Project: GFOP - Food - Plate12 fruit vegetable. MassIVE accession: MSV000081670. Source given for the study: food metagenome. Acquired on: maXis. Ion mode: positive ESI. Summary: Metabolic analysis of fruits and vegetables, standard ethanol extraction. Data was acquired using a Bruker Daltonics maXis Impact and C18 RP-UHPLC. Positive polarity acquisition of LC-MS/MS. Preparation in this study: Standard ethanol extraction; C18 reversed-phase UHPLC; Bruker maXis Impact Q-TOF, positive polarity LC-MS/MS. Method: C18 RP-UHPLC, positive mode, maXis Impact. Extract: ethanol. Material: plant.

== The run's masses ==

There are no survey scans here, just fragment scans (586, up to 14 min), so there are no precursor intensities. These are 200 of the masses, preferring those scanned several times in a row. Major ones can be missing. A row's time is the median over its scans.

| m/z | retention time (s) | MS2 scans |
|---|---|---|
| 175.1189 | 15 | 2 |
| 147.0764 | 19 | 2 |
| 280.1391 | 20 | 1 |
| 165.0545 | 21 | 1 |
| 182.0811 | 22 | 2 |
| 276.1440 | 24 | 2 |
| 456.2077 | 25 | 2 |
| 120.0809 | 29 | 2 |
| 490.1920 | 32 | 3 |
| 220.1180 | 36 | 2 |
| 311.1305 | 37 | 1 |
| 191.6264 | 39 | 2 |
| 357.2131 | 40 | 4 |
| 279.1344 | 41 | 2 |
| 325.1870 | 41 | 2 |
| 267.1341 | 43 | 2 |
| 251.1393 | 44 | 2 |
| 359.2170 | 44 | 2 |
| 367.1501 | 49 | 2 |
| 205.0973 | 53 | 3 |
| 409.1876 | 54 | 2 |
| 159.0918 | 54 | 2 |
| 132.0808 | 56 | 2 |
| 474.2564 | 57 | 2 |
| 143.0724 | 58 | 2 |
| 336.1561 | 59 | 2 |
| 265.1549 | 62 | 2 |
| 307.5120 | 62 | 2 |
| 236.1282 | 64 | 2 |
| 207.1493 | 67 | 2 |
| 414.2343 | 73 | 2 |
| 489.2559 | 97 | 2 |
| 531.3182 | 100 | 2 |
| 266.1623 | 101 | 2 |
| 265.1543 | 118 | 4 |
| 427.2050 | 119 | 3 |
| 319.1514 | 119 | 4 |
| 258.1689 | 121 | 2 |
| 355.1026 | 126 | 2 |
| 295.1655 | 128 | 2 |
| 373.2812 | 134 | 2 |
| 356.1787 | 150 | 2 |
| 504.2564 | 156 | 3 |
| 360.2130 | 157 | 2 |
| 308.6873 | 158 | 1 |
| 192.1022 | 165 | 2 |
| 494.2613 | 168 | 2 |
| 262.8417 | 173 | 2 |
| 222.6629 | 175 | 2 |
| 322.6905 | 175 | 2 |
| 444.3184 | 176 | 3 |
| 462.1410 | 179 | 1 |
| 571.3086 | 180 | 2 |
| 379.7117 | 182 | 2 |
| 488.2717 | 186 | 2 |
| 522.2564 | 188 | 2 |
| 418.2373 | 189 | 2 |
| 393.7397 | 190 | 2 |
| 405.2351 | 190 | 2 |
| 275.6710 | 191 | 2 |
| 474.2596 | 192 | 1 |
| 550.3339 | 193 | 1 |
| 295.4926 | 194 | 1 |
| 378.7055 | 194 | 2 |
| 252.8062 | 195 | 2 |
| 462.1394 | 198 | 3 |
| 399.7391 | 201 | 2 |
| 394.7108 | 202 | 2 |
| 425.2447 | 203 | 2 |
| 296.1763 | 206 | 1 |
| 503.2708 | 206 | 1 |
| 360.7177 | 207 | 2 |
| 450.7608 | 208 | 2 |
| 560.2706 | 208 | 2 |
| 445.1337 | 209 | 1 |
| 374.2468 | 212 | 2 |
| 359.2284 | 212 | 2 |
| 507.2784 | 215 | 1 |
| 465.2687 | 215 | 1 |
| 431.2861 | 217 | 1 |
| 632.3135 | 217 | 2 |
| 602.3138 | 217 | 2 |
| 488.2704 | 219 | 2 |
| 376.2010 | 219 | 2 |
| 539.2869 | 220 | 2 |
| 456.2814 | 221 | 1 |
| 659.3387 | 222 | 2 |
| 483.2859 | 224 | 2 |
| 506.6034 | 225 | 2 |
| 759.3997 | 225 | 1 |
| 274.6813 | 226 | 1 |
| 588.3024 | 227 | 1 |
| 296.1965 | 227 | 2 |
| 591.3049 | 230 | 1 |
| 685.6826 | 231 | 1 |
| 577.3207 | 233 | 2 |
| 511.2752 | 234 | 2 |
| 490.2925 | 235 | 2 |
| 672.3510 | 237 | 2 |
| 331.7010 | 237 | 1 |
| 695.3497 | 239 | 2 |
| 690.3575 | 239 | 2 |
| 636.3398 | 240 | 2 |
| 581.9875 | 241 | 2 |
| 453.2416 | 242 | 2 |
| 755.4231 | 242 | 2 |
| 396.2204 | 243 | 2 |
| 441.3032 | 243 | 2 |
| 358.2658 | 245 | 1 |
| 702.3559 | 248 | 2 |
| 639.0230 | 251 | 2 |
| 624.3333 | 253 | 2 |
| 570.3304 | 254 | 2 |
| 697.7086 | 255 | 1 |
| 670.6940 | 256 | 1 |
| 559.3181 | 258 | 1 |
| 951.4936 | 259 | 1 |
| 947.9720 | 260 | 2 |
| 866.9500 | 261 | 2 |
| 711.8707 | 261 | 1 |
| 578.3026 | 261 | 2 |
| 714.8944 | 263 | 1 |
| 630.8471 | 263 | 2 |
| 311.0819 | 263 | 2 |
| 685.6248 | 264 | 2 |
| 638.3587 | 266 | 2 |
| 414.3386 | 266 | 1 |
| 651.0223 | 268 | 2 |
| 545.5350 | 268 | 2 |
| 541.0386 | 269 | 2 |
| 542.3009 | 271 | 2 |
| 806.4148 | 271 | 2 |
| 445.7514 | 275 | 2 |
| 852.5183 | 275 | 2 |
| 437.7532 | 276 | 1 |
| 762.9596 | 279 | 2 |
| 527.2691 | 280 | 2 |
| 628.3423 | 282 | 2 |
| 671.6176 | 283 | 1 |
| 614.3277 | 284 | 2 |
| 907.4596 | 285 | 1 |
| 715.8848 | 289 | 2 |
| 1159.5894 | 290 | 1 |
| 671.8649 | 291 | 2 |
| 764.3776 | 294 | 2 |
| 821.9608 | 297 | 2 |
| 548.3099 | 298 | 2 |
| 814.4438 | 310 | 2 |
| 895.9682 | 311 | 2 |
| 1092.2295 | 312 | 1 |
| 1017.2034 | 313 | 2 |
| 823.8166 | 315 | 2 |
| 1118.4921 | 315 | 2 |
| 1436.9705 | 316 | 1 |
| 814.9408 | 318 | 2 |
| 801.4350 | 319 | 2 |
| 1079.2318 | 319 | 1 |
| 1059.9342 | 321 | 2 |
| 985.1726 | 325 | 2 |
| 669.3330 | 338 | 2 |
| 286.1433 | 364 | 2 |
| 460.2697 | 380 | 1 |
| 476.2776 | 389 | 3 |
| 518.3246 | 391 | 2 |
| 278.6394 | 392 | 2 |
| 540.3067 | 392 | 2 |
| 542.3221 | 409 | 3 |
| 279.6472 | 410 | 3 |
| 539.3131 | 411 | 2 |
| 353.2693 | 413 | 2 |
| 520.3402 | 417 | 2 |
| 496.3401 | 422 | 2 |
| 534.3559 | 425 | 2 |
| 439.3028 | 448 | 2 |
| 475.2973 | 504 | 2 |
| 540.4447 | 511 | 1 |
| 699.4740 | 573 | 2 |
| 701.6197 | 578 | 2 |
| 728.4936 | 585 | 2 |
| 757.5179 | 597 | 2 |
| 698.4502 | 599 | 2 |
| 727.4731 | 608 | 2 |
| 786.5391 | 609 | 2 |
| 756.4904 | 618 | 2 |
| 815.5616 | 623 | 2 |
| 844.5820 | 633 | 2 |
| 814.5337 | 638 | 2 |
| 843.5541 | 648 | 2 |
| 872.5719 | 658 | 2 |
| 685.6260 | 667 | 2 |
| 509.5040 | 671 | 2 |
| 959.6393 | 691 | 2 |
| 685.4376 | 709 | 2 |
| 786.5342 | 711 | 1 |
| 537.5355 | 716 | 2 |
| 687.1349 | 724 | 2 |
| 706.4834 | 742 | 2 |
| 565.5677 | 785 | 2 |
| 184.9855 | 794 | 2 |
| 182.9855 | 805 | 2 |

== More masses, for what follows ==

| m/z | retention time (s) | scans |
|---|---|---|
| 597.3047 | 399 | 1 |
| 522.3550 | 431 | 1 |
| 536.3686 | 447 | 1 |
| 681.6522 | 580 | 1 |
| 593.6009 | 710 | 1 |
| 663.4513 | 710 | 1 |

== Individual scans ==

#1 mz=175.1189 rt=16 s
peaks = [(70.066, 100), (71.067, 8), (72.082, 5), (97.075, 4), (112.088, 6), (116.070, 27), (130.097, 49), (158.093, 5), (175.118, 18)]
Likely Arginine, NC(N)=NCCCC(N)C(=O)O (C6H14N4O2, [M+H]+).
Annotated peaks: 70.066: C4H8N+; 97.075: C5H9N2+ (loss of CH6N2O2); 116.070: C5H10NO2+ (*CCCC(N)C(=O)O); 130.097: C5H12N3O+ (loss of CH3NO); 158.093: C6H12N3O2+ (loss of NH3); 175.118: C6H15N4O2+ (precursor)
Possible structures for C6H14N4O2 [M+H]+ (probability): Arginine, NC(N)=NCCCC(N)C(=O)O 0.85; other 0.15

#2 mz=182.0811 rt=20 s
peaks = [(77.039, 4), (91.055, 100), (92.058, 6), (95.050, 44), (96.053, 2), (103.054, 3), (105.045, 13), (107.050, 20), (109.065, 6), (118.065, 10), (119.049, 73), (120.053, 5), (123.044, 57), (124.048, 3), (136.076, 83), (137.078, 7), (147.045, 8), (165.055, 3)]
Tyrosine, C9H11NO3, [M+H]+, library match (level 2). SMILES NC(Cc1ccc(O)cc1)C(=O)O.
Annotated peaks: 77.039: C6H5+ phenyl; 91.055: C7H7+ benzyl/tropylium; 95.050: C6H7O+ (*c1ccc(O)cc1); 103.054: C8H7+ (loss of CH5NO3); 107.050: C7H7O+ hydroxybenzyl; 109.065: C7H9O+ (*Cc1ccc(O)cc1); 118.065: C8H8N+ (loss of CH2O2 + H2O); 119.049: C8H7O+ (loss of CH5NO2); 123.044: C7H7O2+ (loss of C2H5NO); 136.076: C8H10NO+ tyrosine immonium; 147.045: C9H7O2+ (loss of H2O + NH3); 165.055: C9H9O3+ (loss of NH3)

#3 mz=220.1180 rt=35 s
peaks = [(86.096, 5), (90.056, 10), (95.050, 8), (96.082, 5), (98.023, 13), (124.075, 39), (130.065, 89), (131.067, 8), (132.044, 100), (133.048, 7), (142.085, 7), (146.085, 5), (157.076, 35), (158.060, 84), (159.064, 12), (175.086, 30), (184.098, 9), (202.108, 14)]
Likely pantothenic acid, CC(C)(CO)C(O)C(=O)NCCC(=O)O (C9H17NO5, [M+H]+). A better scan would help confirm this.
Annotated peaks: 86.096: C5H12N+; 90.056: C3H8NO2+; 95.050: C6H7O+; 96.082: C6H10N+; 98.023: C4H4NO2+; 124.075: C7H10NO+; 130.065: C9H8N+; 132.044: C8H6NO+; 184.098: C9H14NO3+ (loss of 2 H2O); 202.108: C9H16NO4+ (loss of H2O)
Possible structures for C9H17NO5 [M+H]+ (probability): pantothenic acid, CC(C)(CO)C(O)C(=O)NCCC(=O)O 0.88; other 0.12

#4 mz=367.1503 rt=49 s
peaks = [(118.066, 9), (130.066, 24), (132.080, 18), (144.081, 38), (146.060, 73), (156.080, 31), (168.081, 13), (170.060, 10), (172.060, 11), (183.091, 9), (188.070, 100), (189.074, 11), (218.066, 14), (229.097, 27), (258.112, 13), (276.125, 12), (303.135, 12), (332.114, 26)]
C17H22N2O7, seen as [M+H]+. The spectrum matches 1-beta-D-Glucopyranosyl-L-tryptophan, NC(Cc1cn(C2OC(CO)C(O)C(O)C2O)c2ccccc12)C(=O)O (MSI level 2).
Annotated peaks: 118.066: C8H8N+; 130.066: C9H8N+ indolylmethyl (quinolinium); 132.080: C9H10N+; 144.081: C10H10N+; 146.060: C9H8NO+; 168.081: C12H10N+; 170.060: C11H8NO+; 172.060: C7H10NO4+; 183.091: C12H11N2+; 188.070: C11H10NO2+; 218.066: C8H12NO6+; 229.097: C13H13N2O2+; 258.112: C15H16NO3+; 303.135: C16H19N2O4+ (loss of CH2O2 + H2O); 332.114: C17H18NO6+ (loss of H2O + NH3)

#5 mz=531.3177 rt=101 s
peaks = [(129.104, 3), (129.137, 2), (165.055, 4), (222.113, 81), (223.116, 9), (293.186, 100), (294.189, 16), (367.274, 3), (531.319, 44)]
Likely Kukoamine A, O=C(CCc1ccc(O)c(O)c1)NCCCNCCCCNCCCNC(=O)CCc1ccc(O)c(O)c1 (C28H42N4O6, [M+H]+).
Annotated peaks: 165.055: C9H9O3+ (*C(=O)CCc1ccc(O)c(O)c1); 222.113: C12H16NO3+ (*CCCNC(=O)CCc1ccc(O)c(O)c1); 293.186: C16H25N2O3+ (*CCCCNCCCNC(=O)CCc1ccc(O)c(O)c1); 531.319: C28H43N4O6+ (precursor)
Possible structures for C28H42N4O6 [M+H]+ (probability): Kukoamine A, O=C(CCc1ccc(O)c(O)c1)NCCCNCCCCNCCCNC(=O)CCc1ccc(O)c(O)c1 0.82; Kukoamine B, NCCCN(CCCCNCCCNC(=O)CCc1ccc(O)c(O)c1)C(=O)CCc1ccc(O)c(O)c1 0.14; other 0.04

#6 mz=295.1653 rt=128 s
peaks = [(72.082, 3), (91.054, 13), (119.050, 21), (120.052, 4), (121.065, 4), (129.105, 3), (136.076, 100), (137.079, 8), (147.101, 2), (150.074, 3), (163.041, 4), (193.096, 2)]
[M+H]+ of H-Tyr-Leu-OH (C15H22N2O4); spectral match. CC(C)CC(NC(=O)C(N)Cc1ccc(O)cc1)C(=O)O Alternative with the same formula: H-Tyr-Ile-OH (CCC(C)C(NC(=O)C(N)Cc1ccc(O)cc1)C(=O)O).
Annotated peaks: 91.054: C7H7+; 119.050: C8H7O+; 121.065: C8H9O+; 136.076: C8H10NO+

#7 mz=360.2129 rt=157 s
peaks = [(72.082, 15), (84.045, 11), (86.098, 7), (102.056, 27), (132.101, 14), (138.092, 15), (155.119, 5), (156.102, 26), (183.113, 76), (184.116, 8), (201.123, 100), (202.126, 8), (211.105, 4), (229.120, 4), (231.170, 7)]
Tentatively Glu-Val-Leu, CC(C)CC(NC(=O)C(NC(=O)C(N)CCC(=O)O)C(C)C)C(=O)O or a related isomer (C16H29N3O6, [M+H]+).
Annotated peaks: 72.082: C4H10N+; 84.045: C4H6NO+; 102.056: C4H8NO2+; 138.092: C8H12NO+; 155.119: C8H15N2O+; 156.102: C8H14NO2+; 183.113: C9H15N2O2+; 201.123: C9H17N2O3+; 231.170: C11H23N2O3+
Possible structures for C16H29N3O6 [M+H]+ (probability): Glu-Val-Leu, CC(C)CC(NC(=O)C(NC(=O)C(N)CCC(=O)O)C(C)C)C(=O)O 0.32; Glu-Val-Ile, CCC(C)C(NC(=O)C(NC(=O)C(N)CCC(=O)O)C(C)C)C(=O)O 0.11; other 0.57

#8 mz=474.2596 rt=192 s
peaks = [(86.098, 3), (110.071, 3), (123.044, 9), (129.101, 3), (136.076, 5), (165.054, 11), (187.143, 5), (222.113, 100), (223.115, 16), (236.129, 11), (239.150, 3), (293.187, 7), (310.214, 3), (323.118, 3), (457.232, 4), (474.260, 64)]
Likely Di-dihydrocaffeoyl spermidine, O=C(CCc1ccc(O)c(O)c1)NCCCCNCCCNC(=O)CCc1ccc(O)c(O)c1 (C25H35N3O6, [M+H]+). Likely class: Phenols.
Annotated peaks: 123.044: C7H7O2+ (*Cc1ccc(O)c(O)c1); 136.076: C8H10NO+; 165.054: C7H7N3O2+•; 222.113: C12H16NO3+ (*CCCNC(=O)CCc1ccc(O)c(O)c1); 236.129: C13H18NO3+ (*CCCCNC(=O)CCc1ccc(O)c(O)c1); 293.187: C16H25N2O3+; 457.232: C25H33N2O6+ (loss of NH3); 474.260: C25H36N3O6+ (precursor)
Possible structures for C25H35N3O6 [M+H]+ (probability): Di-dihydrocaffeoyl spermidine, O=C(CCc1ccc(O)c(O)c1)NCCCCNCCCNC(=O)CCc1ccc(O)c(O)c1 0.78; NCCCCN(CCCNC(=O)CCc1ccc(O)c(O)c1)C(=O)CCc1ccc(O)c(O)c1 0.06; NCCCNCCCCN(C(=O)CCc1ccc(O)c(O)c1)C(=O)CCc1ccc(O)c(O)c1 0.03; NCCCN(CCCCNC(=O)CCc1ccc(O)c(O)c1)C(=O)CCc1ccc(O)c(O)c1 0.03; other 0.10

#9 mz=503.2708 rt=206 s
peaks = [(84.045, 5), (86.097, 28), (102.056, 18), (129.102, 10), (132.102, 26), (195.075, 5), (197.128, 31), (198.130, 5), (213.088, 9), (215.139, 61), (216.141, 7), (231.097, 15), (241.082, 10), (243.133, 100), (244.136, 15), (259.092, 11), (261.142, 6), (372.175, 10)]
Tentatively CC(C)CC(N)C(=O)NC(CCC(=O)O)C(=O)NC(CCC(=O)O)C(=O)NC(CC(C)C)C(=O)O or a related isomer (C22H38N4O9, [M+H]+). Likely class: Polypeptides.
Annotated peaks: 84.045: C4H6NO+; 86.097: C5H12N+; 102.056: C4H8NO2+; 132.102: C6H14NO2+; 197.128: C10H17N2O2+; 213.088: C9H13N2O4+; 215.139: C10H19N2O3+; 231.097: C9H15N2O5+; 241.082: C10H13N2O5+; 243.133: C11H19N2O4+; 259.092: C10H15N2O6+
Possible structures for C22H38N4O9 [M+H]+ (probability): CC(C)CC(N)C(=O)NC(CCC(=O)O)C(=O)NC(CCC(=O)O)C(=O)NC(CC(C)C)C(=O)O 0.34; other 0.66

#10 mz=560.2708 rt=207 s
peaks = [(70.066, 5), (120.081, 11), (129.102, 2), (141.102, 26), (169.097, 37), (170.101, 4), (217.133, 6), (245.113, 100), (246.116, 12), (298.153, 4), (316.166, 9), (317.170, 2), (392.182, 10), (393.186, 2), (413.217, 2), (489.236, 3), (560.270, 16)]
Likely CC(N)C(=O)N1CCCC1C(=O)NC(Cc1ccccc1)C(=O)N1CCCC1C(=O)NC(CCC(=O)O)C(=O)O or a close isomer (C27H37N5O8, [M+H]+).
Annotated peaks: 141.102: C7H13N2O+; 169.097: C8H13N2O2+; 245.113: C10H17N2O5+; 316.166: C17H22N3O3+; 392.182: C19H26N3O6+; 560.270: C27H38N5O8+ (precursor)

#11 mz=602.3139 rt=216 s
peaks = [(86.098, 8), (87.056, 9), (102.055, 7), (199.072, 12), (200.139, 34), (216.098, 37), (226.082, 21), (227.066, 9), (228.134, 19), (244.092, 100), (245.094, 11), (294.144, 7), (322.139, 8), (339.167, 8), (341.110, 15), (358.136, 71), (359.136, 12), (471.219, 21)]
Tentatively CC(C)CC(NC(=O)C(CC(C)C)NC(=O)C(CC(N)=O)NC(=O)C(CCC(=O)O)NC(=O)C(N)CC(N)=O)C(=O)O or a related isomer (C25H43N7O10, [M+H]+).
Annotated peaks: 87.056: C3H7N2O+; 102.055: C4H8NO2+; 199.072: C8H11N2O4+; 200.139: C9H18N3O2+; 216.098: C8H14N3O4+; 226.082: C9H12N3O4+; 227.066: C9H11N2O5+; 228.134: C10H18N3O3+; 244.092: C9H14N3O5+; 341.110: C13H17N4O7+; 358.136: C13H20N5O7+; 471.219: C19H31N6O8+
Possible structures for C25H43N7O10 [M+H]+ (probability): CC(C)CC(NC(=O)C(CC(C)C)NC(=O)C(CC(N)=O)NC(=O)C(CCC(=O)O)NC(=O)C(N)CC(N)=O)C(=O)O 0.18; CCC(C)C(NC(=O)C(CC(N)=O)NC(=O)C(CCC(=O)O)NC(=O)C(N)CC(N)=O)C(=O)NC(CC(C)C)C(=O)O (in silico) 0.03; other 0.79

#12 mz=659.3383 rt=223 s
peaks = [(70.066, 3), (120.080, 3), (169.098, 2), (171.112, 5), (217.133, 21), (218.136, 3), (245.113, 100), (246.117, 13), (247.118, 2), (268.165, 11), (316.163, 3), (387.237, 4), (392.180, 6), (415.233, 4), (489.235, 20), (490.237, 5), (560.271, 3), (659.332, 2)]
Likely CC(NC(=O)C(N)C(C)C)C(=O)N1CCCC1C(=O)NC(Cc1ccccc1)C(=O)N1CCCC1C(=O)NC(CCC(=O)O)C(=O)O or a close isomer (C32H46N6O9, [M+H]+).
Annotated peaks: 217.133: C13H17N2O+; 245.113: C10H17N2O5+; 268.165: C11H20N6O2+•; 489.235: C24H33N4O7+

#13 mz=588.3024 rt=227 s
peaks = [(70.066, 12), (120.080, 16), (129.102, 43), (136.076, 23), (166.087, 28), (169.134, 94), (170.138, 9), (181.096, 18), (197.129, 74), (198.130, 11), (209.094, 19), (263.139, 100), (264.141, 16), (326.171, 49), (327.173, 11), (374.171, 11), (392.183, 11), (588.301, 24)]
Likely CC(C)C(NC(=O)C1CCCN1)C(=O)NC(CCC(=O)O)C(=O)N1CCCC1C(=O)NC(Cc1ccccc1)C(=O)O or a close isomer (C29H41N5O8, [M+H]+).
Annotated peaks: 70.066: C4H8N+; 136.076: C8H10NO+; 166.087: C9H12NO2+; 169.134: C9H17N2O+; 197.129: C10H17N2O2+; 263.139: C14H19N2O3+; 326.171: C15H24N3O5+; 374.171: C19H24N3O5+; 392.183: C19H26N3O6+; 588.301: C29H42N5O8+ (precursor)

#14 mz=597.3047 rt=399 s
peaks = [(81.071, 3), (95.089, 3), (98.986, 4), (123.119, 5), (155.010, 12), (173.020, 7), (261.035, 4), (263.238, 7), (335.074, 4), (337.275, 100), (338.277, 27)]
Tentatively the lipid LPI 18:2 (C27H49O12P, [M+H]+).
Annotated peaks: 155.010: C3H8O5P+; 263.238: C18H31O+; 337.275: C21H37O3+

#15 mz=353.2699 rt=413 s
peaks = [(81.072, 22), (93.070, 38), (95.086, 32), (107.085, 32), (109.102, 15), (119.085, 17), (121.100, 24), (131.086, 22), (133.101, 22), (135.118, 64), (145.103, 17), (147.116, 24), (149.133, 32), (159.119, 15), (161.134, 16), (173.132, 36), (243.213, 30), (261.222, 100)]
Lipid MG 18:3 (C21H36O4, [M+H]+); chains and positions are not fixed.
Annotated peaks: 93.070: C7H9+; 95.086: C7H11+; 107.085: C8H11+; 109.102: C8H13+; 119.085: C9H11+; 131.086: C10H11+; 133.101: C10H13+; 135.118: C10H15+; 147.116: C11H15+; 149.133: C11H17+; 173.132: C13H17+; 261.222: C18H29O+ (loss of C3H8O3)

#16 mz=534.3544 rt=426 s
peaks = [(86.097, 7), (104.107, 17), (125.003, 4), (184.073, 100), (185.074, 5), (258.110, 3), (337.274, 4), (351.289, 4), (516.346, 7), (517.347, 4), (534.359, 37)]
Fragments are those of a lysophosphatidylcholine. Mass fits LPC 19:2, C27H52NO7P, as [M+H]+.
Annotated peaks: 86.097: C5H12N+; 104.107: C5H14NO+; 184.073: C5H15NO4P+; 516.346: C27H51NO6P+ (loss of H2O); 534.359: C27H53NO7P+ (precursor)

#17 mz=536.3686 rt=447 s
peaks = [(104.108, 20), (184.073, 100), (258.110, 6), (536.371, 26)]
Tentatively the lipid LPC 19:1 (C27H54NO7P, [M+H]+).
Annotated peaks: 104.108: C5H14NO+; 258.110: C8H21NO6P+; 536.371: C27H55NO7P+ (precursor)

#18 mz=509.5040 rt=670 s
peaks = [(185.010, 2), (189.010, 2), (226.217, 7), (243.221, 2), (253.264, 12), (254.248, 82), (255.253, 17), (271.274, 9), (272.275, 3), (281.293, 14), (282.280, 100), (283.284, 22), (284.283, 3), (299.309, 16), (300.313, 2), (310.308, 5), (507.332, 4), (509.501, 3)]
Tentatively N-[2-(tetradecanoylamino)ethyl]hexadecanamide, CCCCCCCCCCCCCCCC(=O)NCCNC(=O)CCCCCCCCCCCCC or a related isomer (C32H64N2O2, [M+H]+).
Annotated peaks: 226.217: C14H28NO+; 253.264: C16H33N2+; 254.248: C16H32NO+; 271.274: C16H35N2O+; 282.280: C18H36NO+; 509.501: C32H65N2O2+ (precursor)

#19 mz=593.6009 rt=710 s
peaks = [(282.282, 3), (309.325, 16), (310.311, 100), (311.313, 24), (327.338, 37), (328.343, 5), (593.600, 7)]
Likely CCCCCCCCCCCCCCCCCC(=O)NCCNC(=O)CCCCCCCCCCCCCCCCC or a close isomer (C38H76N2O2, [M+H]+).
Annotated peaks: 310.311: C20H40NO+; 327.338: C20H43N2O+; 593.600: C38H77N2O2+ (precursor)

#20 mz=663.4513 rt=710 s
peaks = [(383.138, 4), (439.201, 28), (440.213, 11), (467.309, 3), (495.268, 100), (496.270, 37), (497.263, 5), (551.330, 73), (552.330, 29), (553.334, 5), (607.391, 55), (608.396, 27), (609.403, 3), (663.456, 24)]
Neutral formula C42H63O4P ([M+H]+); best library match Tris(2,4-di-tert-butylphenyl)phosphate, SMILES CC(C)(C)c1ccc(OP(=O)(Oc2ccc(C(C)(C)C)cc2C(C)(C)C)Oc2ccc(C(C)(C)C)cc2C(C)(C)C)c(C(C)(C)C)c1. Stereochemistry is not determined.
Annotated peaks: 440.213: C26H33O4P+•; 495.268: C30H40O4P+; 551.330: C34H48O4P+; 607.391: C38H56O4P+ (loss of C4H8); 663.456: C42H64O4P+ (precursor)

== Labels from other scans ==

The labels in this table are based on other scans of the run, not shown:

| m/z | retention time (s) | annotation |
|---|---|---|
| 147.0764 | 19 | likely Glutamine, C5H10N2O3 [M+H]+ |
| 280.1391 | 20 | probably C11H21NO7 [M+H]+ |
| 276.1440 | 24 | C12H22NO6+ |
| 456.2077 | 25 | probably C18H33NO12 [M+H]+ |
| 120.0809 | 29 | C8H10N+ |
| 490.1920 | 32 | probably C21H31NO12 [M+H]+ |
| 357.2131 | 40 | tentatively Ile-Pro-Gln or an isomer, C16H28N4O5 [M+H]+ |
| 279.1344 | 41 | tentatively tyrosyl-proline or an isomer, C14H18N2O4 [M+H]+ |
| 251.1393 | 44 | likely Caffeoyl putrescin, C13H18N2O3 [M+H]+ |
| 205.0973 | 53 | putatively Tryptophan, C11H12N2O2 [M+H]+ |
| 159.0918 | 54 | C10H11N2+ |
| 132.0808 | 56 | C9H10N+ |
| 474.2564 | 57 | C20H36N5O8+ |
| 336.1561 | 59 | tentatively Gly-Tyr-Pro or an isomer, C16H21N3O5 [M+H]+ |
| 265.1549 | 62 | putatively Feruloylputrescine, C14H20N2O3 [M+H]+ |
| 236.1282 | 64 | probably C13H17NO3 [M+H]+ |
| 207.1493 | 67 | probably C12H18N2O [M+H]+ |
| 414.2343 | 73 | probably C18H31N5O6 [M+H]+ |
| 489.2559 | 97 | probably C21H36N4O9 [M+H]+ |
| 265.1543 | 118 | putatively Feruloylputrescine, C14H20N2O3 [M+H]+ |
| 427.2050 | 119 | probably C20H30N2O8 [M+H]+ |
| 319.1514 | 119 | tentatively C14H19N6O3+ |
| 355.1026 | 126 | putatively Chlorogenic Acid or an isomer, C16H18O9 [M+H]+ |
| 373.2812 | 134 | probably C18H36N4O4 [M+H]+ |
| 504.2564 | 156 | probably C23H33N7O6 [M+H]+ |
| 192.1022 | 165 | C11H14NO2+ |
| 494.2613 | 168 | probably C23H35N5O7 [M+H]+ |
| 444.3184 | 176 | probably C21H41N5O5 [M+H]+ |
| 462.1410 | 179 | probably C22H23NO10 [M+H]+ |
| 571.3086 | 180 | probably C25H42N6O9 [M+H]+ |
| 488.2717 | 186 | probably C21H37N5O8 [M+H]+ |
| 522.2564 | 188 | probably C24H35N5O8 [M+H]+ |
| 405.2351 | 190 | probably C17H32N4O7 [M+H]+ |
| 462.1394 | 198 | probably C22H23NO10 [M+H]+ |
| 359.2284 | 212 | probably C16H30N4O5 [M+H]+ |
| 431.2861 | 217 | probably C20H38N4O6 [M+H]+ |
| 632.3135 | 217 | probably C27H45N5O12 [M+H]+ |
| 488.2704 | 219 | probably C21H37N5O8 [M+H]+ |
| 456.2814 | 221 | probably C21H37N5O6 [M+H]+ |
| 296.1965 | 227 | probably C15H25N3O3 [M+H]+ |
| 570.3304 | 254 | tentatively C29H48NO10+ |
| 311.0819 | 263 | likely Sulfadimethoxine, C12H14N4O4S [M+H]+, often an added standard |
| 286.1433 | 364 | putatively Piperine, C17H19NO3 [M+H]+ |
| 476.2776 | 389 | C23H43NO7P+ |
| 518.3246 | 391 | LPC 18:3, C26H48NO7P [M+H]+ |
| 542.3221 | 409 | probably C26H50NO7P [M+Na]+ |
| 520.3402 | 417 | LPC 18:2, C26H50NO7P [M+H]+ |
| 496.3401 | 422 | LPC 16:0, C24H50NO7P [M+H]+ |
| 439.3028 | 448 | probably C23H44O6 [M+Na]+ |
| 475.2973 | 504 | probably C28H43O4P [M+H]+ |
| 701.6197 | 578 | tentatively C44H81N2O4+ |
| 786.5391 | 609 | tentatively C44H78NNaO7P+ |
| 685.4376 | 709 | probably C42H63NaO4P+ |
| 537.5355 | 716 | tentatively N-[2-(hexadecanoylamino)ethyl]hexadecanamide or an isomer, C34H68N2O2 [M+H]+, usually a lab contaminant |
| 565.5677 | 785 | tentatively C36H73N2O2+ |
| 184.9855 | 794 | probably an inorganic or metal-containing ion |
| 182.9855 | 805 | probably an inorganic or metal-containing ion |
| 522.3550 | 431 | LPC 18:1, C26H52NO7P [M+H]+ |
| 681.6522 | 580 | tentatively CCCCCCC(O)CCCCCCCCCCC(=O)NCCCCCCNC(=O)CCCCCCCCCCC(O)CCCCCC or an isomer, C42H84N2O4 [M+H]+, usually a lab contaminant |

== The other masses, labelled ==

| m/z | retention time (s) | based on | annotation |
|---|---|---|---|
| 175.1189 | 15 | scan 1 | likely Arginine, C6H14N4O2 [M+H]+ |
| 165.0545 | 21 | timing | probably [M+H-NH3]+ of the molecule that gives 182.0811 (putatively Tyrosine) |
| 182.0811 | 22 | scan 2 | putatively Tyrosine, C9H11NO3 [M+H]+ |
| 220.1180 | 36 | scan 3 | likely pantothenic acid, C9H17NO5 [M+H]+ |
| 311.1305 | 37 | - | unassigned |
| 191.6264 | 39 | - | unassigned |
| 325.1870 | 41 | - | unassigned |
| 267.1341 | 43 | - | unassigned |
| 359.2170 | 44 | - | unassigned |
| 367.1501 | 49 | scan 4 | putatively 1-beta-D-Glucopyranosyl-L-tryptophan, C17H22N2O7 [M+H]+ |
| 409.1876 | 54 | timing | probably [2M+H]+ of the molecule that gives 205.0973 (putatively Tryptophan) |
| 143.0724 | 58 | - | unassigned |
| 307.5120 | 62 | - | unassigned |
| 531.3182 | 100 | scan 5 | likely Kukoamine A, C28H42N4O6 [M+H]+ |
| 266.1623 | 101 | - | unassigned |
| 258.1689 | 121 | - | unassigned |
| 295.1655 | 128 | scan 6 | putatively H-Tyr-Leu-OH or an isomer, C15H22N2O4 [M+H]+ |
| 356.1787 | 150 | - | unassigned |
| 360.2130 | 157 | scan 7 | tentatively Glu-Val-Leu or an isomer, C16H29N3O6 [M+H]+ |
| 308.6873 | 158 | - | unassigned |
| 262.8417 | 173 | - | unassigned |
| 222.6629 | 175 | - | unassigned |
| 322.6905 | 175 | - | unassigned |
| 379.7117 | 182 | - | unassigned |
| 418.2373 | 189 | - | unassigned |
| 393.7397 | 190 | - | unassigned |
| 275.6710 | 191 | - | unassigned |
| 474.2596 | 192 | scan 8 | likely Di-dihydrocaffeoyl spermidine, C25H35N3O6 [M+H]+ |
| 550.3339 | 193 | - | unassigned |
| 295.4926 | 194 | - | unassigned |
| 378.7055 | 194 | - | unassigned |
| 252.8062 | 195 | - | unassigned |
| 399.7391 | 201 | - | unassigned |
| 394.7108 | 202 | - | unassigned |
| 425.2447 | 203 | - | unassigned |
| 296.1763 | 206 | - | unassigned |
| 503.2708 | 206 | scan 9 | tentatively CC(C)CC(N)C(=O)NC(CCC(=O)O)C(=O)NC(CCC(=O)O)C(=O)NC(CC(C)C)C(=O)O or an isomer, C22H38N4O9 [M+H]+ |
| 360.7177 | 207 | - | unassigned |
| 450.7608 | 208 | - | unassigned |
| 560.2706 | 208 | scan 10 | likely CC(N)C(=O)N1CCCC1C(=O)NC(Cc1ccccc1)C(=O)N1CCCC1C(=O)NC(CCC(=O)O)C(=O)O or an isomer, C27H37N5O8 [M+H]+ |
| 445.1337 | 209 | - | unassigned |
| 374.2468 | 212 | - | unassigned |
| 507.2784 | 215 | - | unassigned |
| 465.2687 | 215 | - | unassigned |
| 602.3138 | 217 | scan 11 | tentatively CC(C)CC(NC(=O)C(CC(C)C)NC(=O)C(CC(N)=O)NC(=O)C(CCC(=O)O)NC(=O)C(N)CC(N)=O)C(=O)O or an isomer, C25H43N7O10 [M+H]+ |
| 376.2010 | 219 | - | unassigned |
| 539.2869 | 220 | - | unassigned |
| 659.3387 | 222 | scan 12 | likely CC(NC(=O)C(N)C(C)C)C(=O)N1CCCC1C(=O)NC(Cc1ccccc1)C(=O)N1CCCC1C(=O)NC(CCC(=O)O)C(=O)O or an isomer, C32H46N6O9 [M+H]+ |
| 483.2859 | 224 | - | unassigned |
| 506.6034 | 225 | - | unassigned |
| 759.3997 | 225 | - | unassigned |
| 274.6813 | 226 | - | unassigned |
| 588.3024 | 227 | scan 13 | likely CC(C)C(NC(=O)C1CCCN1)C(=O)NC(CCC(=O)O)C(=O)N1CCCC1C(=O)NC(Cc1ccccc1)C(=O)O or an isomer, C29H41N5O8 [M+H]+ |
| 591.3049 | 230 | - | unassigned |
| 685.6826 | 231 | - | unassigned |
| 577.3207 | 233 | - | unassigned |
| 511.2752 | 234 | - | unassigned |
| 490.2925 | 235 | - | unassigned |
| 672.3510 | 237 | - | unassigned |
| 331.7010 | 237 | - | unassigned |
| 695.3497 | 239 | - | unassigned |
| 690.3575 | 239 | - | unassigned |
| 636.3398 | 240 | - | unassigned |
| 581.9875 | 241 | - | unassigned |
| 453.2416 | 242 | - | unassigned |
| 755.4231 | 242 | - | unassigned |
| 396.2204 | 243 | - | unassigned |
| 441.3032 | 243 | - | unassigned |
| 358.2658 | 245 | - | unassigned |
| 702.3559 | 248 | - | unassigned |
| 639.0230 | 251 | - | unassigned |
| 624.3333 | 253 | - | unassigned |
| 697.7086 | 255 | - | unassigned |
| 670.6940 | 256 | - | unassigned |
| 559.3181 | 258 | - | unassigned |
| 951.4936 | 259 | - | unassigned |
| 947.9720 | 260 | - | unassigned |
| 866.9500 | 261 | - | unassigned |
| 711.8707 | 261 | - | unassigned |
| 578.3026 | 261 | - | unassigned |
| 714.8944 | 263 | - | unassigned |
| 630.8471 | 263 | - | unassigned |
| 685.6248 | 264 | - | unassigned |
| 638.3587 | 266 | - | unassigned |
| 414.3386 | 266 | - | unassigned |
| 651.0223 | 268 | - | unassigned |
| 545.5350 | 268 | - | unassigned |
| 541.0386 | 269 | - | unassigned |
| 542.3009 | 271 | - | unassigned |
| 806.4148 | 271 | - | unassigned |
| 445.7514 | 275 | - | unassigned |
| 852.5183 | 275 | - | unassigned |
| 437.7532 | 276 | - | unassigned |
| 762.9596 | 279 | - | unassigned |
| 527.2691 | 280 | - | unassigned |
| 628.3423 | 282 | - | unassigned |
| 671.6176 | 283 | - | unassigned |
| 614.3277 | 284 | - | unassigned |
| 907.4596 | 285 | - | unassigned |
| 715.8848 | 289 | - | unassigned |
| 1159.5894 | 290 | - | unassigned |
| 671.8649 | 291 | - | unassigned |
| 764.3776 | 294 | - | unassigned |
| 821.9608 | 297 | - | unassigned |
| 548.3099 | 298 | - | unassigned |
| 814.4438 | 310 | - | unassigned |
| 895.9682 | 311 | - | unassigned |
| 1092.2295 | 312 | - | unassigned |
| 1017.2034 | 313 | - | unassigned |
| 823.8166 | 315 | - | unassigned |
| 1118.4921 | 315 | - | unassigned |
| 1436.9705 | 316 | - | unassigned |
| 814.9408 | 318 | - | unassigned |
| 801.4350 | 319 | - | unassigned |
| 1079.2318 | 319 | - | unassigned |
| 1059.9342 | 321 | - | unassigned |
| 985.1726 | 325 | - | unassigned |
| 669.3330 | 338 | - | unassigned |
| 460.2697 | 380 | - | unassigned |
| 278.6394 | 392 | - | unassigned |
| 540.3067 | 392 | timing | probably [M+Na]+ of the molecule that gives 518.3246 (LPC 18:3) |
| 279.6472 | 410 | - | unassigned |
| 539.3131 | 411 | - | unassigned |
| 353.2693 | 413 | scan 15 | MG 18:3, C21H36O4 [M+H]+ |
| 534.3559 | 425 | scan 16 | LPC 19:2, C27H52NO7P [M+H]+ |
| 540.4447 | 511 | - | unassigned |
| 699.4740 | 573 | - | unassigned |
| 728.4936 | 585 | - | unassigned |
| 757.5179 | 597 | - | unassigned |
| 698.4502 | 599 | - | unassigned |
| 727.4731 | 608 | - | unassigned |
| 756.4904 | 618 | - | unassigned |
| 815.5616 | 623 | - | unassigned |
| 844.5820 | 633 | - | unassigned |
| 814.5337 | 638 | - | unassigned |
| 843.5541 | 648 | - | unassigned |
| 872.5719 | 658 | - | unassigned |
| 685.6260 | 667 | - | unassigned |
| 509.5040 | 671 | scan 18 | tentatively N-[2-(tetradecanoylamino)ethyl]hexadecanamide or an isomer, C32H64N2O2 [M+H]+, usually a lab contaminant |
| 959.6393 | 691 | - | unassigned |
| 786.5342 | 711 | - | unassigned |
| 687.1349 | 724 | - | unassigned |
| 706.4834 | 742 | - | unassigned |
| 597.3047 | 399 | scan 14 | tentatively LPI 18:2, C27H49O12P [M+H]+ |
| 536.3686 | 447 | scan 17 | tentatively LPC 19:1, C27H54NO7P [M+H]+ |
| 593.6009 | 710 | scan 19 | likely CCCCCCCCCCCCCCCCCC(=O)NCCNC(=O)CCCCCCCCCCCCCCCCC or an isomer, C38H76N2O2 [M+H]+, usually a lab contaminant |
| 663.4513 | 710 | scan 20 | putatively Tris(2,4-di-tert-butylphenyl)phosphate, C42H63O4P [M+H]+, usually a lab contaminant |

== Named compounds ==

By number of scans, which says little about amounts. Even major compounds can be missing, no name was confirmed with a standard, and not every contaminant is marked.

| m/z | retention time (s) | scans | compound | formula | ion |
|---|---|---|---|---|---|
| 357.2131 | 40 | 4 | tentatively Ile-Pro-Gln or an isomer | C16H28N4O5 | [M+H]+ |
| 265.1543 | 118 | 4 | putatively Feruloylputrescine | C14H20N2O3 | [M+H]+ |
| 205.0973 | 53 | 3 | putatively Tryptophan | C11H12N2O2 | [M+H]+ |
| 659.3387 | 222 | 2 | likely CC(NC(=O)C(N)C(C)C)C(=O)N1CCCC1C(=O)NC(Cc1ccccc1)C(=O)N1CCCC1C(=O)NC(CCC(=O)O)C(=O)O or an isomer | C32H46N6O9 | [M+H]+ |
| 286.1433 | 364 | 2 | putatively Piperine | C17H19NO3 | [M+H]+ |
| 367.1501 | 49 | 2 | putatively 1-beta-D-Glucopyranosyl-L-tryptophan | C17H22N2O7 | [M+H]+ |
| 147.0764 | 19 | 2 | likely Glutamine | C5H10N2O3 | [M+H]+ |
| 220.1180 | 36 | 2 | likely pantothenic acid | C9H17NO5 | [M+H]+ |
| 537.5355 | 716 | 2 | tentatively N-[2-(hexadecanoylamino)ethyl]hexadecanamide or an isomer, usually a lab contaminant | C34H68N2O2 | [M+H]+ |
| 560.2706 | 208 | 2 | likely CC(N)C(=O)N1CCCC1C(=O)NC(Cc1ccccc1)C(=O)N1CCCC1C(=O)NC(CCC(=O)O)C(=O)O or an isomer | C27H37N5O8 | [M+H]+ |
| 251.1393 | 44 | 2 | likely Caffeoyl putrescin | C13H18N2O3 | [M+H]+ |
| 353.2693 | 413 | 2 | MG 18:3 | C21H36O4 | [M+H]+ |
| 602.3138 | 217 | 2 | tentatively CC(C)CC(NC(=O)C(CC(C)C)NC(=O)C(CC(N)=O)NC(=O)C(CCC(=O)O)NC(=O)C(N)CC(N)=O)C(=O)O or an isomer | C25H43N7O10 | [M+H]+ |
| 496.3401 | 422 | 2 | LPC 16:0 | C24H50NO7P | [M+H]+ |
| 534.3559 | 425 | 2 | LPC 19:2 | C27H52NO7P | [M+H]+ |
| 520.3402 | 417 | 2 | LPC 18:2 | C26H50NO7P | [M+H]+ |
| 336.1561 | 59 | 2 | tentatively Gly-Tyr-Pro or an isomer | C16H21N3O5 | [M+H]+ |
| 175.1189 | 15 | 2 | likely Arginine | C6H14N4O2 | [M+H]+ |
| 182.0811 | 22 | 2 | putatively Tyrosine | C9H11NO3 | [M+H]+ |
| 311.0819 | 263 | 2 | likely Sulfadimethoxine, often an added standard | C12H14N4O4S | [M+H]+ |
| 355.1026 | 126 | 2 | putatively Chlorogenic Acid or an isomer | C16H18O9 | [M+H]+ |
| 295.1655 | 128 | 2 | putatively H-Tyr-Leu-OH or an isomer | C15H22N2O4 | [M+H]+ |
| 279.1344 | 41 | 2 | tentatively tyrosyl-proline or an isomer | C14H18N2O4 | [M+H]+ |
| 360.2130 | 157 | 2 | tentatively Glu-Val-Leu or an isomer | C16H29N3O6 | [M+H]+ |
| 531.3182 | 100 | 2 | likely Kukoamine A | C28H42N4O6 | [M+H]+ |
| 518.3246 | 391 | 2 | LPC 18:3 | C26H48NO7P | [M+H]+ |
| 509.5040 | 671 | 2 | tentatively N-[2-(tetradecanoylamino)ethyl]hexadecanamide or an isomer, usually a lab contaminant | C32H64N2O2 | [M+H]+ |
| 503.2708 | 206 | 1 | tentatively CC(C)CC(N)C(=O)NC(CCC(=O)O)C(=O)NC(CCC(=O)O)C(=O)NC(CC(C)C)C(=O)O or an isomer | C22H38N4O9 | [M+H]+ |
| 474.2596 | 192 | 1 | likely Di-dihydrocaffeoyl spermidine | C25H35N3O6 | [M+H]+ |
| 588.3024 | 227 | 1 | likely CC(C)C(NC(=O)C1CCCN1)C(=O)NC(CCC(=O)O)C(=O)N1CCCC1C(=O)NC(Cc1ccccc1)C(=O)O or an isomer | C29H41N5O8 | [M+H]+ |
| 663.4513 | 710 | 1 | putatively Tris(2,4-di-tert-butylphenyl)phosphate, usually a lab contaminant | C42H63O4P | [M+H]+ |
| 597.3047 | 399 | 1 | tentatively LPI 18:2 | C27H49O12P | [M+H]+ |
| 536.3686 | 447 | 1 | tentatively LPC 19:1 | C27H54NO7P | [M+H]+ |
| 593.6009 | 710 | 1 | likely CCCCCCCCCCCCCCCCCC(=O)NCCNC(=O)CCCCCCCCCCCCCCCCC or an isomer, usually a lab contaminant | C38H76N2O2 | [M+H]+ |
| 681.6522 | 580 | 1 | tentatively CCCCCCC(O)CCCCCCCCCCC(=O)NCCCCCCNC(=O)CCCCCCCCCCC(O)CCCCCC or an isomer, usually a lab contaminant | C42H84N2O4 | [M+H]+ |
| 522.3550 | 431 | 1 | LPC 18:1 | C26H52NO7P | [M+H]+ |